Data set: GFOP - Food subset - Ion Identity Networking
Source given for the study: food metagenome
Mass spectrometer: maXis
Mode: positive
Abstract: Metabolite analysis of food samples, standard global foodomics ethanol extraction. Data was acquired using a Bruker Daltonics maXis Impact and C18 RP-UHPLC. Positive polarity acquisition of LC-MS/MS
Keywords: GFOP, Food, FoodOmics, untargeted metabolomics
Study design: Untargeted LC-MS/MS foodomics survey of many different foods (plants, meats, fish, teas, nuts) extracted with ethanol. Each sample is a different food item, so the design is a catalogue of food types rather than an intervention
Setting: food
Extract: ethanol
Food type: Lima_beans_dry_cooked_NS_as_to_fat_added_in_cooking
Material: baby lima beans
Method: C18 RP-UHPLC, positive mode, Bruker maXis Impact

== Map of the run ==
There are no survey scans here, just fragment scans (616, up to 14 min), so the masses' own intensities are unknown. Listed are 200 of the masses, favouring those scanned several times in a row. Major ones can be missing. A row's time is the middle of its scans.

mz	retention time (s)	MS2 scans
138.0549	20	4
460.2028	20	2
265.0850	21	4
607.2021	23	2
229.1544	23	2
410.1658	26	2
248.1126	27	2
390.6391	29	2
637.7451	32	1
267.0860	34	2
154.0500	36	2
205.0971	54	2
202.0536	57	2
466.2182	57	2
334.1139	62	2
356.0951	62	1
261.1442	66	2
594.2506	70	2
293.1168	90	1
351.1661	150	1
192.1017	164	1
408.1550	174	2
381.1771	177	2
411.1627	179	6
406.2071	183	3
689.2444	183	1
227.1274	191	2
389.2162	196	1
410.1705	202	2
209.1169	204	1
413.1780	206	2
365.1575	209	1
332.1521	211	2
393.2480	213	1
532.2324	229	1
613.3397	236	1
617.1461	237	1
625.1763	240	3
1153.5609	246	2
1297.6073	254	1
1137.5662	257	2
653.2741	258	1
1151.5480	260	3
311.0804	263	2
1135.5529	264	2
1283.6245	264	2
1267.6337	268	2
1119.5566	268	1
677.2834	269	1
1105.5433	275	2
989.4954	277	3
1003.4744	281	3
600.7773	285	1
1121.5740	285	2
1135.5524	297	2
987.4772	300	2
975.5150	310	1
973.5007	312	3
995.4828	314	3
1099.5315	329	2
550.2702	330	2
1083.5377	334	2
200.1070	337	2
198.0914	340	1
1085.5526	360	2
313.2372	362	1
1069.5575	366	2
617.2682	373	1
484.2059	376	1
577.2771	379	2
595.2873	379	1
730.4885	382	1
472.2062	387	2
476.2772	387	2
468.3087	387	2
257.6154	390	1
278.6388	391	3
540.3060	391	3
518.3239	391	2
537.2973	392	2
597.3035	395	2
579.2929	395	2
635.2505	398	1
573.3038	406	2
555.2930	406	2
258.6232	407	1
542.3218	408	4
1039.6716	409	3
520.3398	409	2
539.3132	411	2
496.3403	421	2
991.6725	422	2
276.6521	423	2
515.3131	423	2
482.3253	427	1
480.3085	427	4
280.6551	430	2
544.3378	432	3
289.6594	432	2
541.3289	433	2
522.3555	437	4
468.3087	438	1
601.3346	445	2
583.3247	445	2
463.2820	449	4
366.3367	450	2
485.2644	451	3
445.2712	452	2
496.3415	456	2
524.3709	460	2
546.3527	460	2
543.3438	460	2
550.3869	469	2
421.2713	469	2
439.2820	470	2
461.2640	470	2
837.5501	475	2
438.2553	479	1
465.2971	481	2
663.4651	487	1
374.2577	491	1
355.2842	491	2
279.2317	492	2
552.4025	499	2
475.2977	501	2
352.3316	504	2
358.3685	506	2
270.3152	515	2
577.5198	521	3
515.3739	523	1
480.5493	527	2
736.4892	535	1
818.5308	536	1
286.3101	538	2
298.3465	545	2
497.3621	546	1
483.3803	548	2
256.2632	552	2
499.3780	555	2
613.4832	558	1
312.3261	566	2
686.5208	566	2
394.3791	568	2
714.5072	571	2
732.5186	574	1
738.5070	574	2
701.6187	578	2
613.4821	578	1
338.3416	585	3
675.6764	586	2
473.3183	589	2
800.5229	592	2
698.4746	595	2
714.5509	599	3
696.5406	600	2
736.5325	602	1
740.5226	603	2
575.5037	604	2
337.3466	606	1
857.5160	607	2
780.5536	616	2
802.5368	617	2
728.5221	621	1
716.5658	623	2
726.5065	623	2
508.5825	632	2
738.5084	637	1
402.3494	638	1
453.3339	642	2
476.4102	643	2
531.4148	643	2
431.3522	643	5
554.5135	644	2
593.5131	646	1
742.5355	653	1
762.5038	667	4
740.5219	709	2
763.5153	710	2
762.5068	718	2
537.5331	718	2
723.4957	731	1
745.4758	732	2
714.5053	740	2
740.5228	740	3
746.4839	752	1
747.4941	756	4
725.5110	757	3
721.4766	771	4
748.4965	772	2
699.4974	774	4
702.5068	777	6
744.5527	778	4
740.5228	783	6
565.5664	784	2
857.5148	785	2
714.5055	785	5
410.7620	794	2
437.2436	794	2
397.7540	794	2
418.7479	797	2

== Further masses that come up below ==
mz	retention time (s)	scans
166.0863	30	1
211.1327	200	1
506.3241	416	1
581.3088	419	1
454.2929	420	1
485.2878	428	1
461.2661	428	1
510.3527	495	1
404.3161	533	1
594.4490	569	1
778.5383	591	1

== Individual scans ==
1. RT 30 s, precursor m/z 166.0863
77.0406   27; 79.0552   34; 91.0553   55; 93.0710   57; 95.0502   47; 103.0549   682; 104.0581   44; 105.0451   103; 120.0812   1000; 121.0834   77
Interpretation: Neutral formula C9H11NO2 ([M+H]+); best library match Phenylalanine, SMILES NC(Cc1ccccc1)C(=O)O.
Peak formulas, by exact mass:
- 120.0812 C8H10N+ phenylalanine immonium
- 103.0549 C8H7+ loss of CH5NO2
- 95.0502 C6H7O+ loss of C3H5NO
- 91.0553 C7H7+ benzyl/tropylium
- 79.0552 C6H7+ loss of C3H5NO2

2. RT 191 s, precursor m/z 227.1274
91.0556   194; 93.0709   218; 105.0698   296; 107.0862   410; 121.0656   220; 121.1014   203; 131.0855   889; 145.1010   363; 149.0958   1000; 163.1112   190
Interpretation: [M+H]+ of 12-hydroxyjasmonic acid (C12H18O4); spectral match. C(C(=O)O)C1CCC(=O)C1CC=CCCO.
Peak formulas, by exact mass:
- 163.1112 C11H15O+ loss of CH2O2 + H2O
- 149.0958 C10H13O+ loss of C2H6O3
- 145.1010 C11H13+
- 131.0855 C10H11+
- 121.1014 C9H13+
- 121.0656 C8H9O+
- 107.0862 C8H11+
- 105.0698 C8H9+
- 93.0709 C7H9+

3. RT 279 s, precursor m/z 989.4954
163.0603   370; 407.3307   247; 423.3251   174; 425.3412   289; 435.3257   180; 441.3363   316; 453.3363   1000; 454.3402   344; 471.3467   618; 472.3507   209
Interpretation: Tentatively CC1(C)CCC2(C(=O)OC3OC(CO)C(O)C(O)C3O)CCC3(C)C(=CCC4C5(C)CC(O)C(OC6OC(C(=O)O)C(O)C(O)C6OC6OC(CO)C(O)C(O)C6O)C(C)(CO)C5CCC43C)C2C1 or a related isomer (C48H76O21, [M+H]+). (p = 0.52).
Peak formulas, by exact mass:
- 471.3467 C30H47O4+
- 453.3363 C30H45O3+
- 441.3363 C29H45O3+
- 435.3257 C30H43O2+
- 425.3412 C29H45O2+
- 423.3251 C29H43O2+
- 407.3307 C29H43O+
- 163.0603 C6H11O5+

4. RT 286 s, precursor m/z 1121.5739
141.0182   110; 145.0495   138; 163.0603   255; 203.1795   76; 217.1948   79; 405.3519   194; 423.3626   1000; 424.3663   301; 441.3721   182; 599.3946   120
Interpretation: Tentatively Camellioside D, CC1(C)CCC2(CO)C(O)CC3(C)C(=CCC4C5(C)CCC(OC6OC(C(=O)O)C(O)C(OC7OC(CO)C(O)C(O)C7OC7OC(CO)C(O)C(O)C7O)C6OC6OC(CO)C(O)C(O)C6O)C(C)(C)C5CCC43C)C2C1 or a related isomer (C54H88O24, [M+H]+). (p = 0.52).
Peak formulas, by exact mass:
- 441.3721 C30H49O2+
- 423.3626 C30H47O+
- 405.3519 C30H45+
- 217.1948 C16H25+
- 203.1795 C15H23+
- 163.0603 C6H11O5+
- 145.0495 C6H9O4+
- 141.0182 C6H5O4+
Possible structures for C54H88O24 [M+H]+ (probability):
- Camellioside D, CC1(C)CCC2(CO)C(O)CC3(C)C(=CCC4C5(C)CCC(OC6OC(C(=O)O)C(O)C(OC7OC(CO)C(O)C(O)C7OC7OC(CO)C(O)C(O)C7O)C6OC6OC(CO)C(O)C(O)C6O)C(C)(C)C5CCC43C)C2C1 (0.07)
- CC1(C)CC(OC2OC(CO)C(O)C(O)C2O)C2(C)CCC3(C)C(=CCC4C5(C)CCC(OC6OC(C(=O)O)C(O)C(O)C6OC6OC(CO)C(O)C(O)C6OC6OC(CO)C(O)C(O)C6O)C(C)(CO)C5CCC43C)C2C1 (in silico) (0.03)
- not listed (0.90)

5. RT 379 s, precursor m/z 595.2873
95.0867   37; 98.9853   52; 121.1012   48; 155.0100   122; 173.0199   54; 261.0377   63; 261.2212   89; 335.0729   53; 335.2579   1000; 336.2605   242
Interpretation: Likely the lipid LPI 18:3 (C27H47O12P, [M+H]+). (p = 0.78).
Peak formulas, by exact mass:
- 335.2579 C21H35O3+
- 335.0729 C9H20O11P+
- 261.2212 C18H29O+
- 261.0377 C6H14O9P+
- 155.0100 C3H8O5P+
- 121.1012 C9H13+

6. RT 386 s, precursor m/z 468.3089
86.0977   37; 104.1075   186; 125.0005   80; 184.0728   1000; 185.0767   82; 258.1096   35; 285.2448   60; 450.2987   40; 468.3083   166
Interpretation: Fragments are those of a lysophosphatidylcholine. Mass fits LPC 14:0, C22H46NO7P, as [M+H]+.
Peak formulas, by exact mass:
- 468.3083 C22H47NO7P+ (precursor)
- 450.2987 C22H45NO6P+ loss of H2O
- 184.0728 C5H15NO4P+
- 125.0005 C2H6O4P+
- 104.1075 C5H14NO+

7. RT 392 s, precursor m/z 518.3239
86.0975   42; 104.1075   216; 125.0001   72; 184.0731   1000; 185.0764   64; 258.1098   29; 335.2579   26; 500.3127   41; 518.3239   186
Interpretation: [M+H]+ of LPC 18:3, C26H48NO7P (rule-based lipid annotation).
Peak formulas, by exact mass:
- 518.3239 C26H49NO7P+ (precursor)
- 500.3127 C26H47NO6P+ loss of H2O
- 184.0731 C5H15NO4P+
- 125.0001 C2H6O4P+
- 104.1075 C5H14NO+
- 86.0975 C5H12N+

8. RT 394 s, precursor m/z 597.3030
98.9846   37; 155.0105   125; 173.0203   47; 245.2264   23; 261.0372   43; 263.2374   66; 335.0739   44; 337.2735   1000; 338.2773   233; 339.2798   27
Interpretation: Tentatively the lipid LPI 18:2 (C27H49O12P, [M+H]+). (p = 0.67).
Peak formulas, by exact mass:
- 337.2735 C21H37O3+
- 335.0739 C9H20O11P+
- 263.2374 C18H31O+
- 261.0372 C6H14O9P+
- 173.0203 C3H10O6P+
- 155.0105 C3H8O5P+

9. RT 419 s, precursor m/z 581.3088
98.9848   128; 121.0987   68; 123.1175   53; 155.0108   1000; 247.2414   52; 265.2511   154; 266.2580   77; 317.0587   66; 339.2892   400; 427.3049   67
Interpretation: Tentatively the lipid LPI 18:1 (C27H51O12P, [M+H-H2O]+). (p = 0.54).
Peak formulas, by exact mass:
- 427.3049 C24H43O6+
- 339.2892 C21H39O3+
- 317.0587 C16H14O5P+
- 247.2414 C18H31+
- 155.0108 C3H8O5P+
- 123.1175 C9H15+
- 98.9848 H4O4P+

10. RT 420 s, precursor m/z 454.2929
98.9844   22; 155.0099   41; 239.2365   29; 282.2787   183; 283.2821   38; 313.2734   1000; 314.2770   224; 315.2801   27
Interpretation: Lipid: LPE 16:0 (C21H44NO7P, [M+H]+).
Peak formulas, by exact mass:
- 313.2734 C19H37O3+
- 282.2787 C18H36NO+
- 155.0099 C3H8O5P+

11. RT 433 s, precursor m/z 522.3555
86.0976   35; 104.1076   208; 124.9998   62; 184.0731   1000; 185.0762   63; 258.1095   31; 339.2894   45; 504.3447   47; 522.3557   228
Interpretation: Lipid: LPC 18:1 (C26H52NO7P, [M+H]+).
Peak formulas, by exact mass:
- 522.3557 C26H53NO7P+ (precursor)
- 504.3447 C26H51NO6P+ loss of H2O
- 339.2894 C21H39O3+
- 184.0731 C5H15NO4P+
- 124.9998 C2H6O4P+
- 104.1076 C5H14NO+

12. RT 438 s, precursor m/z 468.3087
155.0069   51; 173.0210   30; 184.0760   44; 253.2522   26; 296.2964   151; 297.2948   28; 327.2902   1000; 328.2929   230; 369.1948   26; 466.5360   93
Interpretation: Lipid: LPE 17:0 (C22H46NO7P, [M+H]+).
Peak formulas, by exact mass:
- 327.2902 C20H39O3+

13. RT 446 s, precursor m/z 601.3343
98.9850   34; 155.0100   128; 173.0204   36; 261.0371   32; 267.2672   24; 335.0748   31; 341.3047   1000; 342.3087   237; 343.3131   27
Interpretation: Likely the lipid LPI 18:0 (C27H53O12P, [M+H]+). (p = 0.78).
Peak formulas, by exact mass:
- 341.3047 C21H41O3+
- 155.0100 C3H8O5P+

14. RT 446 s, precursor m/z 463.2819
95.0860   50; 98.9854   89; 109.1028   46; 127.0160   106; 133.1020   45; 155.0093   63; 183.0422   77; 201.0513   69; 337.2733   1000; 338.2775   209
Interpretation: Tentatively CCCCCC=CCC=CCCCCCCCC(=O)OCC(O)COP(=O)(O)OCC or a related isomer (C23H43O7P, [M+H]+). (p = 0.53). Class: Glycerophospholipids.
Peak formulas, by exact mass:
- 337.2733 C21H37O3+
- 183.0422 C5H12O5P+
- 133.1020 C10H13+
- 127.0160 C2H8O4P+
- 95.0860 C7H11+
Possible structures for C23H43O7P [M+H]+ (probability):
- CCCCCC=CCC=CCCCCCCCC(=O)OCC(O)COP(=O)(O)OCC (0.41)
- CCCCCC=CCC=CCCCCCCCC(=O)OC(CO)COP(=O)(O)OCC (in silico) (0.05)
- not listed (0.54)

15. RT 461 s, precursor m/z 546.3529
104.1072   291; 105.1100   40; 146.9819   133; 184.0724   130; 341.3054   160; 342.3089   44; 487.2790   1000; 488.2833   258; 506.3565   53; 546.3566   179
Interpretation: Tentatively the lipid LPC 18:0 (C26H54NO7P, [M+Na]+). (p = 0.54).
Peak formulas, by exact mass:
- 546.3566 C26H54NNaO7P+ (precursor)
- 487.2790 C23H45NaO7P+ loss of C3H9N
- 341.3054 C21H41O3+
- 146.9819 C2H5NaO4P+
- 104.1072 C5H14NO+

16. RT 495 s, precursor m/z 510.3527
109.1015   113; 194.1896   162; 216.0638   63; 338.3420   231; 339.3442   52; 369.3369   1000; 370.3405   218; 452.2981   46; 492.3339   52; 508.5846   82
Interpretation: Tentatively the lipid LPE 20:0 (C25H52NO7P, [M+H]+). (p = 0.64).
Peak formulas, by exact mass:
- 369.3369 C23H45O3+
- 338.3420 C22H44NO+
- 216.0638 C5H15NO6P+
- 194.1896 C13H24N+
- 109.1015 C8H13+

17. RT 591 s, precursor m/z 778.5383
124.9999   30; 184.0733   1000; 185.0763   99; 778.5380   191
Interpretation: PC 36:6, C44H76NO8P, [M+H]+; phosphatidylcholine by its class-specific fragments.
Peak formulas, by exact mass:
- 778.5380 C44H77NO8P+ (precursor)
- 184.0733 C5H15NO4P+

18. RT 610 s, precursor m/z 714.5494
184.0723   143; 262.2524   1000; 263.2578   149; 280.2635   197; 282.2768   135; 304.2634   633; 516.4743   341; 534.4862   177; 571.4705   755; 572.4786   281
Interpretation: Tentatively the lipid HexCer 34:2;O3 (C40H75NO9, [M+H]+). (p = 0.56).
Peak formulas, by exact mass:
- 572.4786 C37H64O4+•
- 571.4705 C37H63O4+
- 304.2634 C20H34NO+
- 280.2635 C18H34NO+
- 262.2524 C18H32N+

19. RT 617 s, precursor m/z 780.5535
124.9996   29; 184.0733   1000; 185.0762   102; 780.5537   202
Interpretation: Level 3: PC 36:5 | C44H78NO8P | [M+H]+. Sum composition; the individual chains are not resolved.
Peak formulas, by exact mass:
- 780.5537 C44H79NO8P+ (precursor)
- 184.0733 C5H15NO4P+

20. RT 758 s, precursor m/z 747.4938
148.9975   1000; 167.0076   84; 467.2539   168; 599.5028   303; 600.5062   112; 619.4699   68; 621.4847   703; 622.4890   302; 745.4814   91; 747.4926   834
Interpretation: Tentatively CCCCCC=CCC=CCCCCCCCC(=O)OCC(COP(=O)(O)OCC)OC(=O)CCCCCCCC=CCC=CCCCCC or a related isomer (C41H73O8P, [M+Na]+). (p = 0.52).
Peak formulas, by exact mass:
- 747.4926 C41H73NaO8P+ (precursor)
- 467.2539 C23H41NaO6P+
- 167.0076 C2H9NaO5P+
- 148.9975 C2H7NaO4P+

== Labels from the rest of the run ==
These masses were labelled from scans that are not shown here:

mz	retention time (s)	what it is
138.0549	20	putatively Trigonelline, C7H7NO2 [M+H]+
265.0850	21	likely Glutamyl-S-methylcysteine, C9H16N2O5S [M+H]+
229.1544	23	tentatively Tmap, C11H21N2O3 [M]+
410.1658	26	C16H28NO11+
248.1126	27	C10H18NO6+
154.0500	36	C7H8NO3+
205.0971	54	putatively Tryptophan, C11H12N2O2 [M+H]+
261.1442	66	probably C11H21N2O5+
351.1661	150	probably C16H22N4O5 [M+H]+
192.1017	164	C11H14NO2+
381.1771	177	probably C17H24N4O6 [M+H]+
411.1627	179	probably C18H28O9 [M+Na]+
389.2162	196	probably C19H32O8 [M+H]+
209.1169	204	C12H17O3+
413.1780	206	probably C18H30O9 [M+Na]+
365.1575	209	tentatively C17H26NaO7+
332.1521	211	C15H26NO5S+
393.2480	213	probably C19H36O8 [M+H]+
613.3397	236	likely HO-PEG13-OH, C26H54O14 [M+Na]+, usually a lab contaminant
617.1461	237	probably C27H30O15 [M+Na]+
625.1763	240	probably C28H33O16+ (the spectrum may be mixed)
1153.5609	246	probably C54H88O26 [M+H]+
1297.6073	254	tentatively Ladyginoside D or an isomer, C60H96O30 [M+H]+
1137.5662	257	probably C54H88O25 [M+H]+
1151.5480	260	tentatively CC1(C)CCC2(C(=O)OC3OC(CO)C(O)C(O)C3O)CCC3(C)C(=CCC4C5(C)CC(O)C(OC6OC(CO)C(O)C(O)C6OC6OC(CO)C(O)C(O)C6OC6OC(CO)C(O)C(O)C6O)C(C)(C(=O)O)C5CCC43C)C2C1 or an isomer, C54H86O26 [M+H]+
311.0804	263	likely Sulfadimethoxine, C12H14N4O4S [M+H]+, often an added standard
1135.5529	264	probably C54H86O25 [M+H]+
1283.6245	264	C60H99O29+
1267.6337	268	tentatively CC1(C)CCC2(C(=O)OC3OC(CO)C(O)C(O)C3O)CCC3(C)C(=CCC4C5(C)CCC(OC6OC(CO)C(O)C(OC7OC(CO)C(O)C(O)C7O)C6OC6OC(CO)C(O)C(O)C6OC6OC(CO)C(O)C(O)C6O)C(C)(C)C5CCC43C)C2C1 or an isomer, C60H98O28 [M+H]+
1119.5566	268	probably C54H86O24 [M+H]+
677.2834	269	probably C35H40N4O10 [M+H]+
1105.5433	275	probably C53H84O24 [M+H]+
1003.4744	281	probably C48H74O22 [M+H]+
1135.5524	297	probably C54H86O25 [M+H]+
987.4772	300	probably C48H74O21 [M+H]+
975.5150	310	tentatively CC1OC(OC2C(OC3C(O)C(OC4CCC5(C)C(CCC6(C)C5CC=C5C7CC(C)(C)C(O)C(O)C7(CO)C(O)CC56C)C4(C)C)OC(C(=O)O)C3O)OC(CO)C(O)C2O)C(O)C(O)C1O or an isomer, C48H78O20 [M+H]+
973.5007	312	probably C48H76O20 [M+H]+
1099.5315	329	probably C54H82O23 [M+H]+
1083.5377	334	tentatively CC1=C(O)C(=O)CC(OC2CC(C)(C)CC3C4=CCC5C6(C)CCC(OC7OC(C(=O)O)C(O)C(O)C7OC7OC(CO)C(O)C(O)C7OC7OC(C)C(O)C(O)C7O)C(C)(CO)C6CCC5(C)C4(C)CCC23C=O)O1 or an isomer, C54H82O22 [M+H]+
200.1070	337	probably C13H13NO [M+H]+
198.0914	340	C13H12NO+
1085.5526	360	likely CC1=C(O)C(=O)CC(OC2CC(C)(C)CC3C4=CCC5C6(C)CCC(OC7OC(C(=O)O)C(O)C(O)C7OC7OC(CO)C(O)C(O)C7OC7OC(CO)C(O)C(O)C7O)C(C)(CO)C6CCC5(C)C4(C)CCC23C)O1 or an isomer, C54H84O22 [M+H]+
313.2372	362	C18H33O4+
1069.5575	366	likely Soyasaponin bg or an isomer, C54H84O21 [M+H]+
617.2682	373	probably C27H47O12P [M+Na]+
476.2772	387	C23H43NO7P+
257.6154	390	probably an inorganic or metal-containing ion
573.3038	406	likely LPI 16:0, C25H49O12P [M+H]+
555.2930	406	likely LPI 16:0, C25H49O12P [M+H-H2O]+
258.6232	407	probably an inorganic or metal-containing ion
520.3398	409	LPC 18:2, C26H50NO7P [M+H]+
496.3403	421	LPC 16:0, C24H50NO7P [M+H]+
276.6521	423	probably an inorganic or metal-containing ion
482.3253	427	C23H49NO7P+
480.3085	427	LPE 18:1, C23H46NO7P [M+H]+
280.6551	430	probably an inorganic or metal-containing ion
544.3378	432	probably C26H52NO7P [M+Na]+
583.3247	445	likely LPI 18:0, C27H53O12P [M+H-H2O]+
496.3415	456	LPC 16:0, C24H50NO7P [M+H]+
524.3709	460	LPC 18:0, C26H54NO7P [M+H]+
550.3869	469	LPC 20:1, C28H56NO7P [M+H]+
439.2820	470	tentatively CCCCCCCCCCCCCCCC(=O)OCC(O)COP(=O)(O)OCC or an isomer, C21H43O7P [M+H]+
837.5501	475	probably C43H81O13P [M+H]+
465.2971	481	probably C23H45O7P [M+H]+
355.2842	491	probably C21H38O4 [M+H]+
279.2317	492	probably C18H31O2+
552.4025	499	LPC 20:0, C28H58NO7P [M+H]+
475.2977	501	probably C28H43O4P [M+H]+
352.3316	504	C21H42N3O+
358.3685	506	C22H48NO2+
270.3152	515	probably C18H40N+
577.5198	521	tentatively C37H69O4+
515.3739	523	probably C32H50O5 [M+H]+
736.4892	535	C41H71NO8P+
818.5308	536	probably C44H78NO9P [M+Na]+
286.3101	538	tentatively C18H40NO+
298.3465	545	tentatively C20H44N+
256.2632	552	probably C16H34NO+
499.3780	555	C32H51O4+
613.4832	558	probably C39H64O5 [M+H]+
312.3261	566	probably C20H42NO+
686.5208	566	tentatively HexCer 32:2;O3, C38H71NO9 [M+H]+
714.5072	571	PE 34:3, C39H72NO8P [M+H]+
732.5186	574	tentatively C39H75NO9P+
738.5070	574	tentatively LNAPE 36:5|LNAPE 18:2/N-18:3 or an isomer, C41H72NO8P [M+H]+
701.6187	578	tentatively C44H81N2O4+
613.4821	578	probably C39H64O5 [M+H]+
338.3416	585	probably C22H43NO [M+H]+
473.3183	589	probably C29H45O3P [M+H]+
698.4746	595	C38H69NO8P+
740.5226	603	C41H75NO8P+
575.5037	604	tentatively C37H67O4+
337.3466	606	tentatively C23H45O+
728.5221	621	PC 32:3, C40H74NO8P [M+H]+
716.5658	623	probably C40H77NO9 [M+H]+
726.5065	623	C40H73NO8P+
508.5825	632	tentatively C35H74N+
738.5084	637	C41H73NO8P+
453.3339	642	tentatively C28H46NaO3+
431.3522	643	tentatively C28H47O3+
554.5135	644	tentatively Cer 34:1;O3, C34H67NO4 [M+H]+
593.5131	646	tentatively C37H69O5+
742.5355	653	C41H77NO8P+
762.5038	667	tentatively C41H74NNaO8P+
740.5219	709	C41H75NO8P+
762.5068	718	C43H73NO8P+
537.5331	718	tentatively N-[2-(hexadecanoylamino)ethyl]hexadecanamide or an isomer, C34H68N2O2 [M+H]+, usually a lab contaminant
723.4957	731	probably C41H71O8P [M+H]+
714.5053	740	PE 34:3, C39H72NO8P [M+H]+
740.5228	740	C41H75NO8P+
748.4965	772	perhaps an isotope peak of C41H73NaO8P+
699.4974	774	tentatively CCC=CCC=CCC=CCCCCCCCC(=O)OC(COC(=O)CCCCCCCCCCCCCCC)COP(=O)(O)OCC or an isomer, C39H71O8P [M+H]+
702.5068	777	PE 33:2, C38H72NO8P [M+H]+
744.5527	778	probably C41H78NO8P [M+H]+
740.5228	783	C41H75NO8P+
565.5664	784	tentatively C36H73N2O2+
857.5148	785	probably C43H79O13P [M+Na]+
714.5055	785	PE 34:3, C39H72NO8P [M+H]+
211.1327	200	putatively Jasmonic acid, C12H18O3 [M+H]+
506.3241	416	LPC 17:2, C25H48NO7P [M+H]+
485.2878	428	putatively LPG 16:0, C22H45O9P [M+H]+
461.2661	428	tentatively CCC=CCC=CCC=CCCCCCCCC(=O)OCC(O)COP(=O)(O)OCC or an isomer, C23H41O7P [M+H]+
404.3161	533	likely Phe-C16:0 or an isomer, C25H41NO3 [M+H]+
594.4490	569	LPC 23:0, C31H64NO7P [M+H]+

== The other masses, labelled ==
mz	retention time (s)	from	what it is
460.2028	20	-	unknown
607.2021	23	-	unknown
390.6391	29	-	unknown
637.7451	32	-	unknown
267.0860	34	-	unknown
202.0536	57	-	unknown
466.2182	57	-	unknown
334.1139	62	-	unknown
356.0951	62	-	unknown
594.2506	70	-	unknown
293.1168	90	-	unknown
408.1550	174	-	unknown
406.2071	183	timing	probably [M+NH4]+ of the molecule that gives 411.1627 (C18H28O9)
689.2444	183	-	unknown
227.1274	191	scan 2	putatively 12-hydroxyjasmonic acid, C12H18O4 [M+H]+
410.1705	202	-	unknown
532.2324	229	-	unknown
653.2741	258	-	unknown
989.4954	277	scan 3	tentatively CC1(C)CCC2(C(=O)OC3OC(CO)C(O)C(O)C3O)CCC3(C)C(=CCC4C5(C)CC(O)C(OC6OC(C(=O)O)C(O)C(O)C6OC6OC(CO)C(O)C(O)C6O)C(C)(CO)C5CCC43C)C2C1 or an isomer, C48H76O21 [M+H]+
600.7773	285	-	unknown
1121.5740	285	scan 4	tentatively Camellioside D or an isomer, C54H88O24 [M+H]+
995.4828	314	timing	probably [M+Na]+ of the molecule that gives 973.5007 (C48H76O20)
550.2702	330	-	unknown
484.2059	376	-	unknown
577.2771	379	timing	probably [M+H-H2O]+ of the molecule that gives 595.2873 (likely LPI 18:3)
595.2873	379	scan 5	likely LPI 18:3, C27H47O12P [M+H]+
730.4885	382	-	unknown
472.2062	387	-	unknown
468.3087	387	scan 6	LPC 14:0, C22H46NO7P [M+H]+
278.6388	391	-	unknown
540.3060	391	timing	probably [M+Na]+ of the molecule that gives 518.3239 (LPC 18:3)
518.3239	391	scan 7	LPC 18:3, C26H48NO7P [M+H]+
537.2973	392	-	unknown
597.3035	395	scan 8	tentatively LPI 18:2, C27H49O12P [M+H]+
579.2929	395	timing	probably [M+H-H2O]+ of the molecule that gives 597.3035 (tentatively LPI 18:2)
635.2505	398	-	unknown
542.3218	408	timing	probably [M+Na]+ of the molecule that gives 520.3398 (LPC 18:2)
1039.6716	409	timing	probably [2M+H]+ of the molecule that gives 520.3398 (LPC 18:2)
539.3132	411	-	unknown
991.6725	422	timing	probably [2M+H]+ of the molecule that gives 496.3403 (LPC 16:0)
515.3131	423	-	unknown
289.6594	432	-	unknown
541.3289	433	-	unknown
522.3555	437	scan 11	LPC 18:1, C26H52NO7P [M+H]+
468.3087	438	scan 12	LPE 17:0, C22H46NO7P [M+H]+
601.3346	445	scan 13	likely LPI 18:0, C27H53O12P [M+H]+
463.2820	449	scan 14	tentatively CCCCCC=CCC=CCCCCCCCC(=O)OCC(O)COP(=O)(O)OCC or an isomer, C23H43O7P [M+H]+
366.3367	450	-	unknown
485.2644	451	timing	probably [M+Na]+ of the molecule that gives 463.2820 (tentatively CCCCCC=CCC=CCCCCCCCC(=O)OCC(O)COP(=O)(O)OCC or an isomer)
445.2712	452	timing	probably [M+H-H2O]+ of the molecule that gives 463.2820 (tentatively CCCCCC=CCC=CCCCCCCCC(=O)OCC(O)COP(=O)(O)OCC or an isomer)
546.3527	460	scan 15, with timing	probably [M+Na]+ of the molecule that gives 524.3709 (LPC 18:0)
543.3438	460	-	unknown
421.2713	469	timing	probably [M+H-H2O]+ of the molecule that gives 439.2820 (tentatively CCCCCCCCCCCCCCCC(=O)OCC(O)COP(=O)(O)OCC or an isomer)
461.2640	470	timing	probably [M+Na]+ of the molecule that gives 439.2820 (tentatively CCCCCCCCCCCCCCCC(=O)OCC(O)COP(=O)(O)OCC or an isomer)
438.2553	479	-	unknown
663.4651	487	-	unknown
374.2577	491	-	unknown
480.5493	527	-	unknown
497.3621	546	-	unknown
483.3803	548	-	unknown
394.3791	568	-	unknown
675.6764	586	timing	probably [2M+H]+ of the molecule that gives 338.3416 (C22H43NO)
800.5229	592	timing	probably [M+Na]+ of the molecule that gives 778.5383 (PC 36:6)
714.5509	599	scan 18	tentatively HexCer 34:2;O3, C40H75NO9 [M+H]+
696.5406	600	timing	probably [M+H-H2O]+ of the molecule that gives 714.5509 (tentatively HexCer 34:2;O3)
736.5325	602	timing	probably [M+Na]+ of the molecule that gives 714.5509 (tentatively HexCer 34:2;O3)
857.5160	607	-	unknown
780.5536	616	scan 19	PC 36:5, C44H78NO8P [M+H]+
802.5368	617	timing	probably [M+Na]+ of the molecule that gives 780.5536 (PC 36:5)
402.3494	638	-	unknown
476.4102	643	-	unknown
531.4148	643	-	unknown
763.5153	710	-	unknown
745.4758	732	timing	probably [M+Na]+ of the molecule that gives 723.4957 (C41H71O8P)
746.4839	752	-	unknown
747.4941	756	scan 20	tentatively CCCCCC=CCC=CCCCCCCCC(=O)OCC(COP(=O)(O)OCC)OC(=O)CCCCCCCC=CCC=CCCCCC or an isomer, C41H73O8P [M+Na]+
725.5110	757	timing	probably [M+H]+ of the molecule that gives 747.4941 (C41H73O8P)
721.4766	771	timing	probably [M+Na]+ of the molecule that gives 699.4974 (C39H71O8P)
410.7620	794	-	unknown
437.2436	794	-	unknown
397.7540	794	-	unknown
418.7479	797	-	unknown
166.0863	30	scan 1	putatively Phenylalanine, C9H11NO2 [M+H]+
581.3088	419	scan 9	tentatively LPI 18:1, C27H51O12P [M+H-H2O]+
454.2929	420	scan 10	LPE 16:0, C21H44NO7P [M+H]+
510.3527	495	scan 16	tentatively LPE 20:0, C25H52NO7P [M+H]+
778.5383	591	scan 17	PC 36:6, C44H76NO8P [M+H]+

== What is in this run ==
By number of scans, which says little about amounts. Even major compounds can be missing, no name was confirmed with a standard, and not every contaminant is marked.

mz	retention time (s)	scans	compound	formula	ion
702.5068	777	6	PE 33:2	C38H72NO8P	[M+H]+
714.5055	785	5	PE 34:3	C39H72NO8P	[M+H]+
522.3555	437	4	LPC 18:1	C26H52NO7P	[M+H]+
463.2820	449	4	tentatively CCCCCC=CCC=CCCCCCCCC(=O)OCC(O)COP(=O)(O)OCC or an isomer	C23H43O7P	[M+H]+
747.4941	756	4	tentatively CCCCCC=CCC=CCCCCCCCC(=O)OCC(COP(=O)(O)OCC)OC(=O)CCCCCCCC=CCC=CCCCCC or an isomer	C41H73O8P	[M+Na]+
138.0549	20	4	putatively Trigonelline	C7H7NO2	[M+H]+
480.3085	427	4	LPE 18:1	C23H46NO7P	[M+H]+
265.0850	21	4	likely Glutamyl-S-methylcysteine	C9H16N2O5S	[M+H]+
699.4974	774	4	tentatively CCC=CCC=CCC=CCCCCCCCC(=O)OC(COC(=O)CCCCCCCCCCCCCCC)COP(=O)(O)OCC or an isomer	C39H71O8P	[M+H]+
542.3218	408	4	LPC 18:2	C26H50NO7P	probably [M+Na]+
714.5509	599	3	tentatively HexCer 34:2;O3	C40H75NO9	[M+H]+
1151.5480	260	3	tentatively CC1(C)CCC2(C(=O)OC3OC(CO)C(O)C(O)C3O)CCC3(C)C(=CCC4C5(C)CC(O)C(OC6OC(CO)C(O)C(O)C6OC6OC(CO)C(O)C(O)C6OC6OC(CO)C(O)C(O)C6O)C(C)(C(=O)O)C5CCC43C)C2C1 or an isomer	C54H86O26	[M+H]+
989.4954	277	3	tentatively CC1(C)CCC2(C(=O)OC3OC(CO)C(O)C(O)C3O)CCC3(C)C(=CCC4C5(C)CC(O)C(OC6OC(C(=O)O)C(O)C(O)C6OC6OC(CO)C(O)C(O)C6O)C(C)(CO)C5CCC43C)C2C1 or an isomer	C48H76O21	[M+H]+
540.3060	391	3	LPC 18:3	C26H48NO7P	probably [M+Na]+
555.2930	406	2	likely LPI 16:0	C25H49O12P	[M+H-H2O]+
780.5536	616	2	PC 36:5	C44H78NO8P	[M+H]+
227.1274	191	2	putatively 12-hydroxyjasmonic acid	C12H18O4	[M+H]+
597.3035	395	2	tentatively LPI 18:2	C27H49O12P	[M+H]+
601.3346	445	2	likely LPI 18:0	C27H53O12P	[M+H]+
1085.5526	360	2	likely CC1=C(O)C(=O)CC(OC2CC(C)(C)CC3C4=CCC5C6(C)CCC(OC7OC(C(=O)O)C(O)C(O)C7OC7OC(CO)C(O)C(O)C7OC7OC(CO)C(O)C(O)C7O)C(C)(CO)C6CCC5(C)C4(C)CCC23C)O1 or an isomer	C54H84O22	[M+H]+
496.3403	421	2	LPC 16:0	C24H50NO7P	[M+H]+
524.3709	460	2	LPC 18:0	C26H54NO7P	[M+H]+
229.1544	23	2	tentatively Tmap	C11H21N2O3	[M]+
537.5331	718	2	tentatively N-[2-(hexadecanoylamino)ethyl]hexadecanamide or an isomer, usually a lab contaminant	C34H68N2O2	[M+H]+
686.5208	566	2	tentatively HexCer 32:2;O3	C38H71NO9	[M+H]+
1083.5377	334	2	tentatively CC1=C(O)C(=O)CC(OC2CC(C)(C)CC3C4=CCC5C6(C)CCC(OC7OC(C(=O)O)C(O)C(O)C7OC7OC(CO)C(O)C(O)C7OC7OC(C)C(O)C(O)C7O)C(C)(CO)C6CCC5(C)C4(C)CCC23C=O)O1 or an isomer	C54H82O22	[M+H]+
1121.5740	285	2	tentatively Camellioside D or an isomer	C54H88O24	[M+H]+
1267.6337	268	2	tentatively CC1(C)CCC2(C(=O)OC3OC(CO)C(O)C(O)C3O)CCC3(C)C(=CCC4C5(C)CCC(OC6OC(CO)C(O)C(OC7OC(CO)C(O)C(O)C7O)C6OC6OC(CO)C(O)C(O)C6OC6OC(CO)C(O)C(O)C6O)C(C)(C)C5CCC43C)C2C1 or an isomer	C60H98O28	[M+H]+
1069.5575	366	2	likely Soyasaponin bg or an isomer	C54H84O21	[M+H]+
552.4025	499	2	LPC 20:0	C28H58NO7P	[M+H]+
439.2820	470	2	tentatively CCCCCCCCCCCCCCCC(=O)OCC(O)COP(=O)(O)OCC or an isomer	C21H43O7P	[M+H]+
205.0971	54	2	putatively Tryptophan	C11H12N2O2	[M+H]+
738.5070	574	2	tentatively LNAPE 36:5|LNAPE 18:2/N-18:3 or an isomer	C41H72NO8P	[M+H]+
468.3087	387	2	LPC 14:0	C22H46NO7P	[M+H]+
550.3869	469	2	LPC 20:1	C28H56NO7P	[M+H]+
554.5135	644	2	tentatively Cer 34:1;O3	C34H67NO4	[M+H]+
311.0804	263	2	likely Sulfadimethoxine, often an added standard	C12H14N4O4S	[M+H]+
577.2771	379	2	likely LPI 18:3	C27H47O12P	probably [M+H-H2O]+
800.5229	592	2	PC 36:6	C44H76NO8P	probably [M+Na]+
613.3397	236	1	likely HO-PEG13-OH, usually a lab contaminant	C26H54O14	[M+Na]+
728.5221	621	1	PC 32:3	C40H74NO8P	[M+H]+
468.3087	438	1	LPE 17:0	C22H46NO7P	[M+H]+
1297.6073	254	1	tentatively Ladyginoside D or an isomer	C60H96O30	[M+H]+
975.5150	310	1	tentatively CC1OC(OC2C(OC3C(O)C(OC4CCC5(C)C(CCC6(C)C5CC=C5C7CC(C)(C)C(O)C(O)C7(CO)C(O)CC56C)C4(C)C)OC(C(=O)O)C3O)OC(CO)C(O)C2O)C(O)C(O)C1O or an isomer	C48H78O20	[M+H]+
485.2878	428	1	putatively LPG 16:0	C22H45O9P	[M+H]+
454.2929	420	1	LPE 16:0	C21H44NO7P	[M+H]+
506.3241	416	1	LPC 17:2	C25H48NO7P	[M+H]+
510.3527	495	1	tentatively LPE 20:0	C25H52NO7P	[M+H]+
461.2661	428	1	tentatively CCC=CCC=CCC=CCCCCCCCC(=O)OCC(O)COP(=O)(O)OCC or an isomer	C23H41O7P	[M+H]+
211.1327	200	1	putatively Jasmonic acid	C12H18O3	[M+H]+
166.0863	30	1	putatively Phenylalanine	C9H11NO2	[M+H]+
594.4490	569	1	LPC 23:0	C31H64NO7P	[M+H]+
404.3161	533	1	likely Phe-C16:0 or an isomer	C25H41NO3	[M+H]+
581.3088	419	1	tentatively LPI 18:1	C27H51O12P	[M+H-H2O]+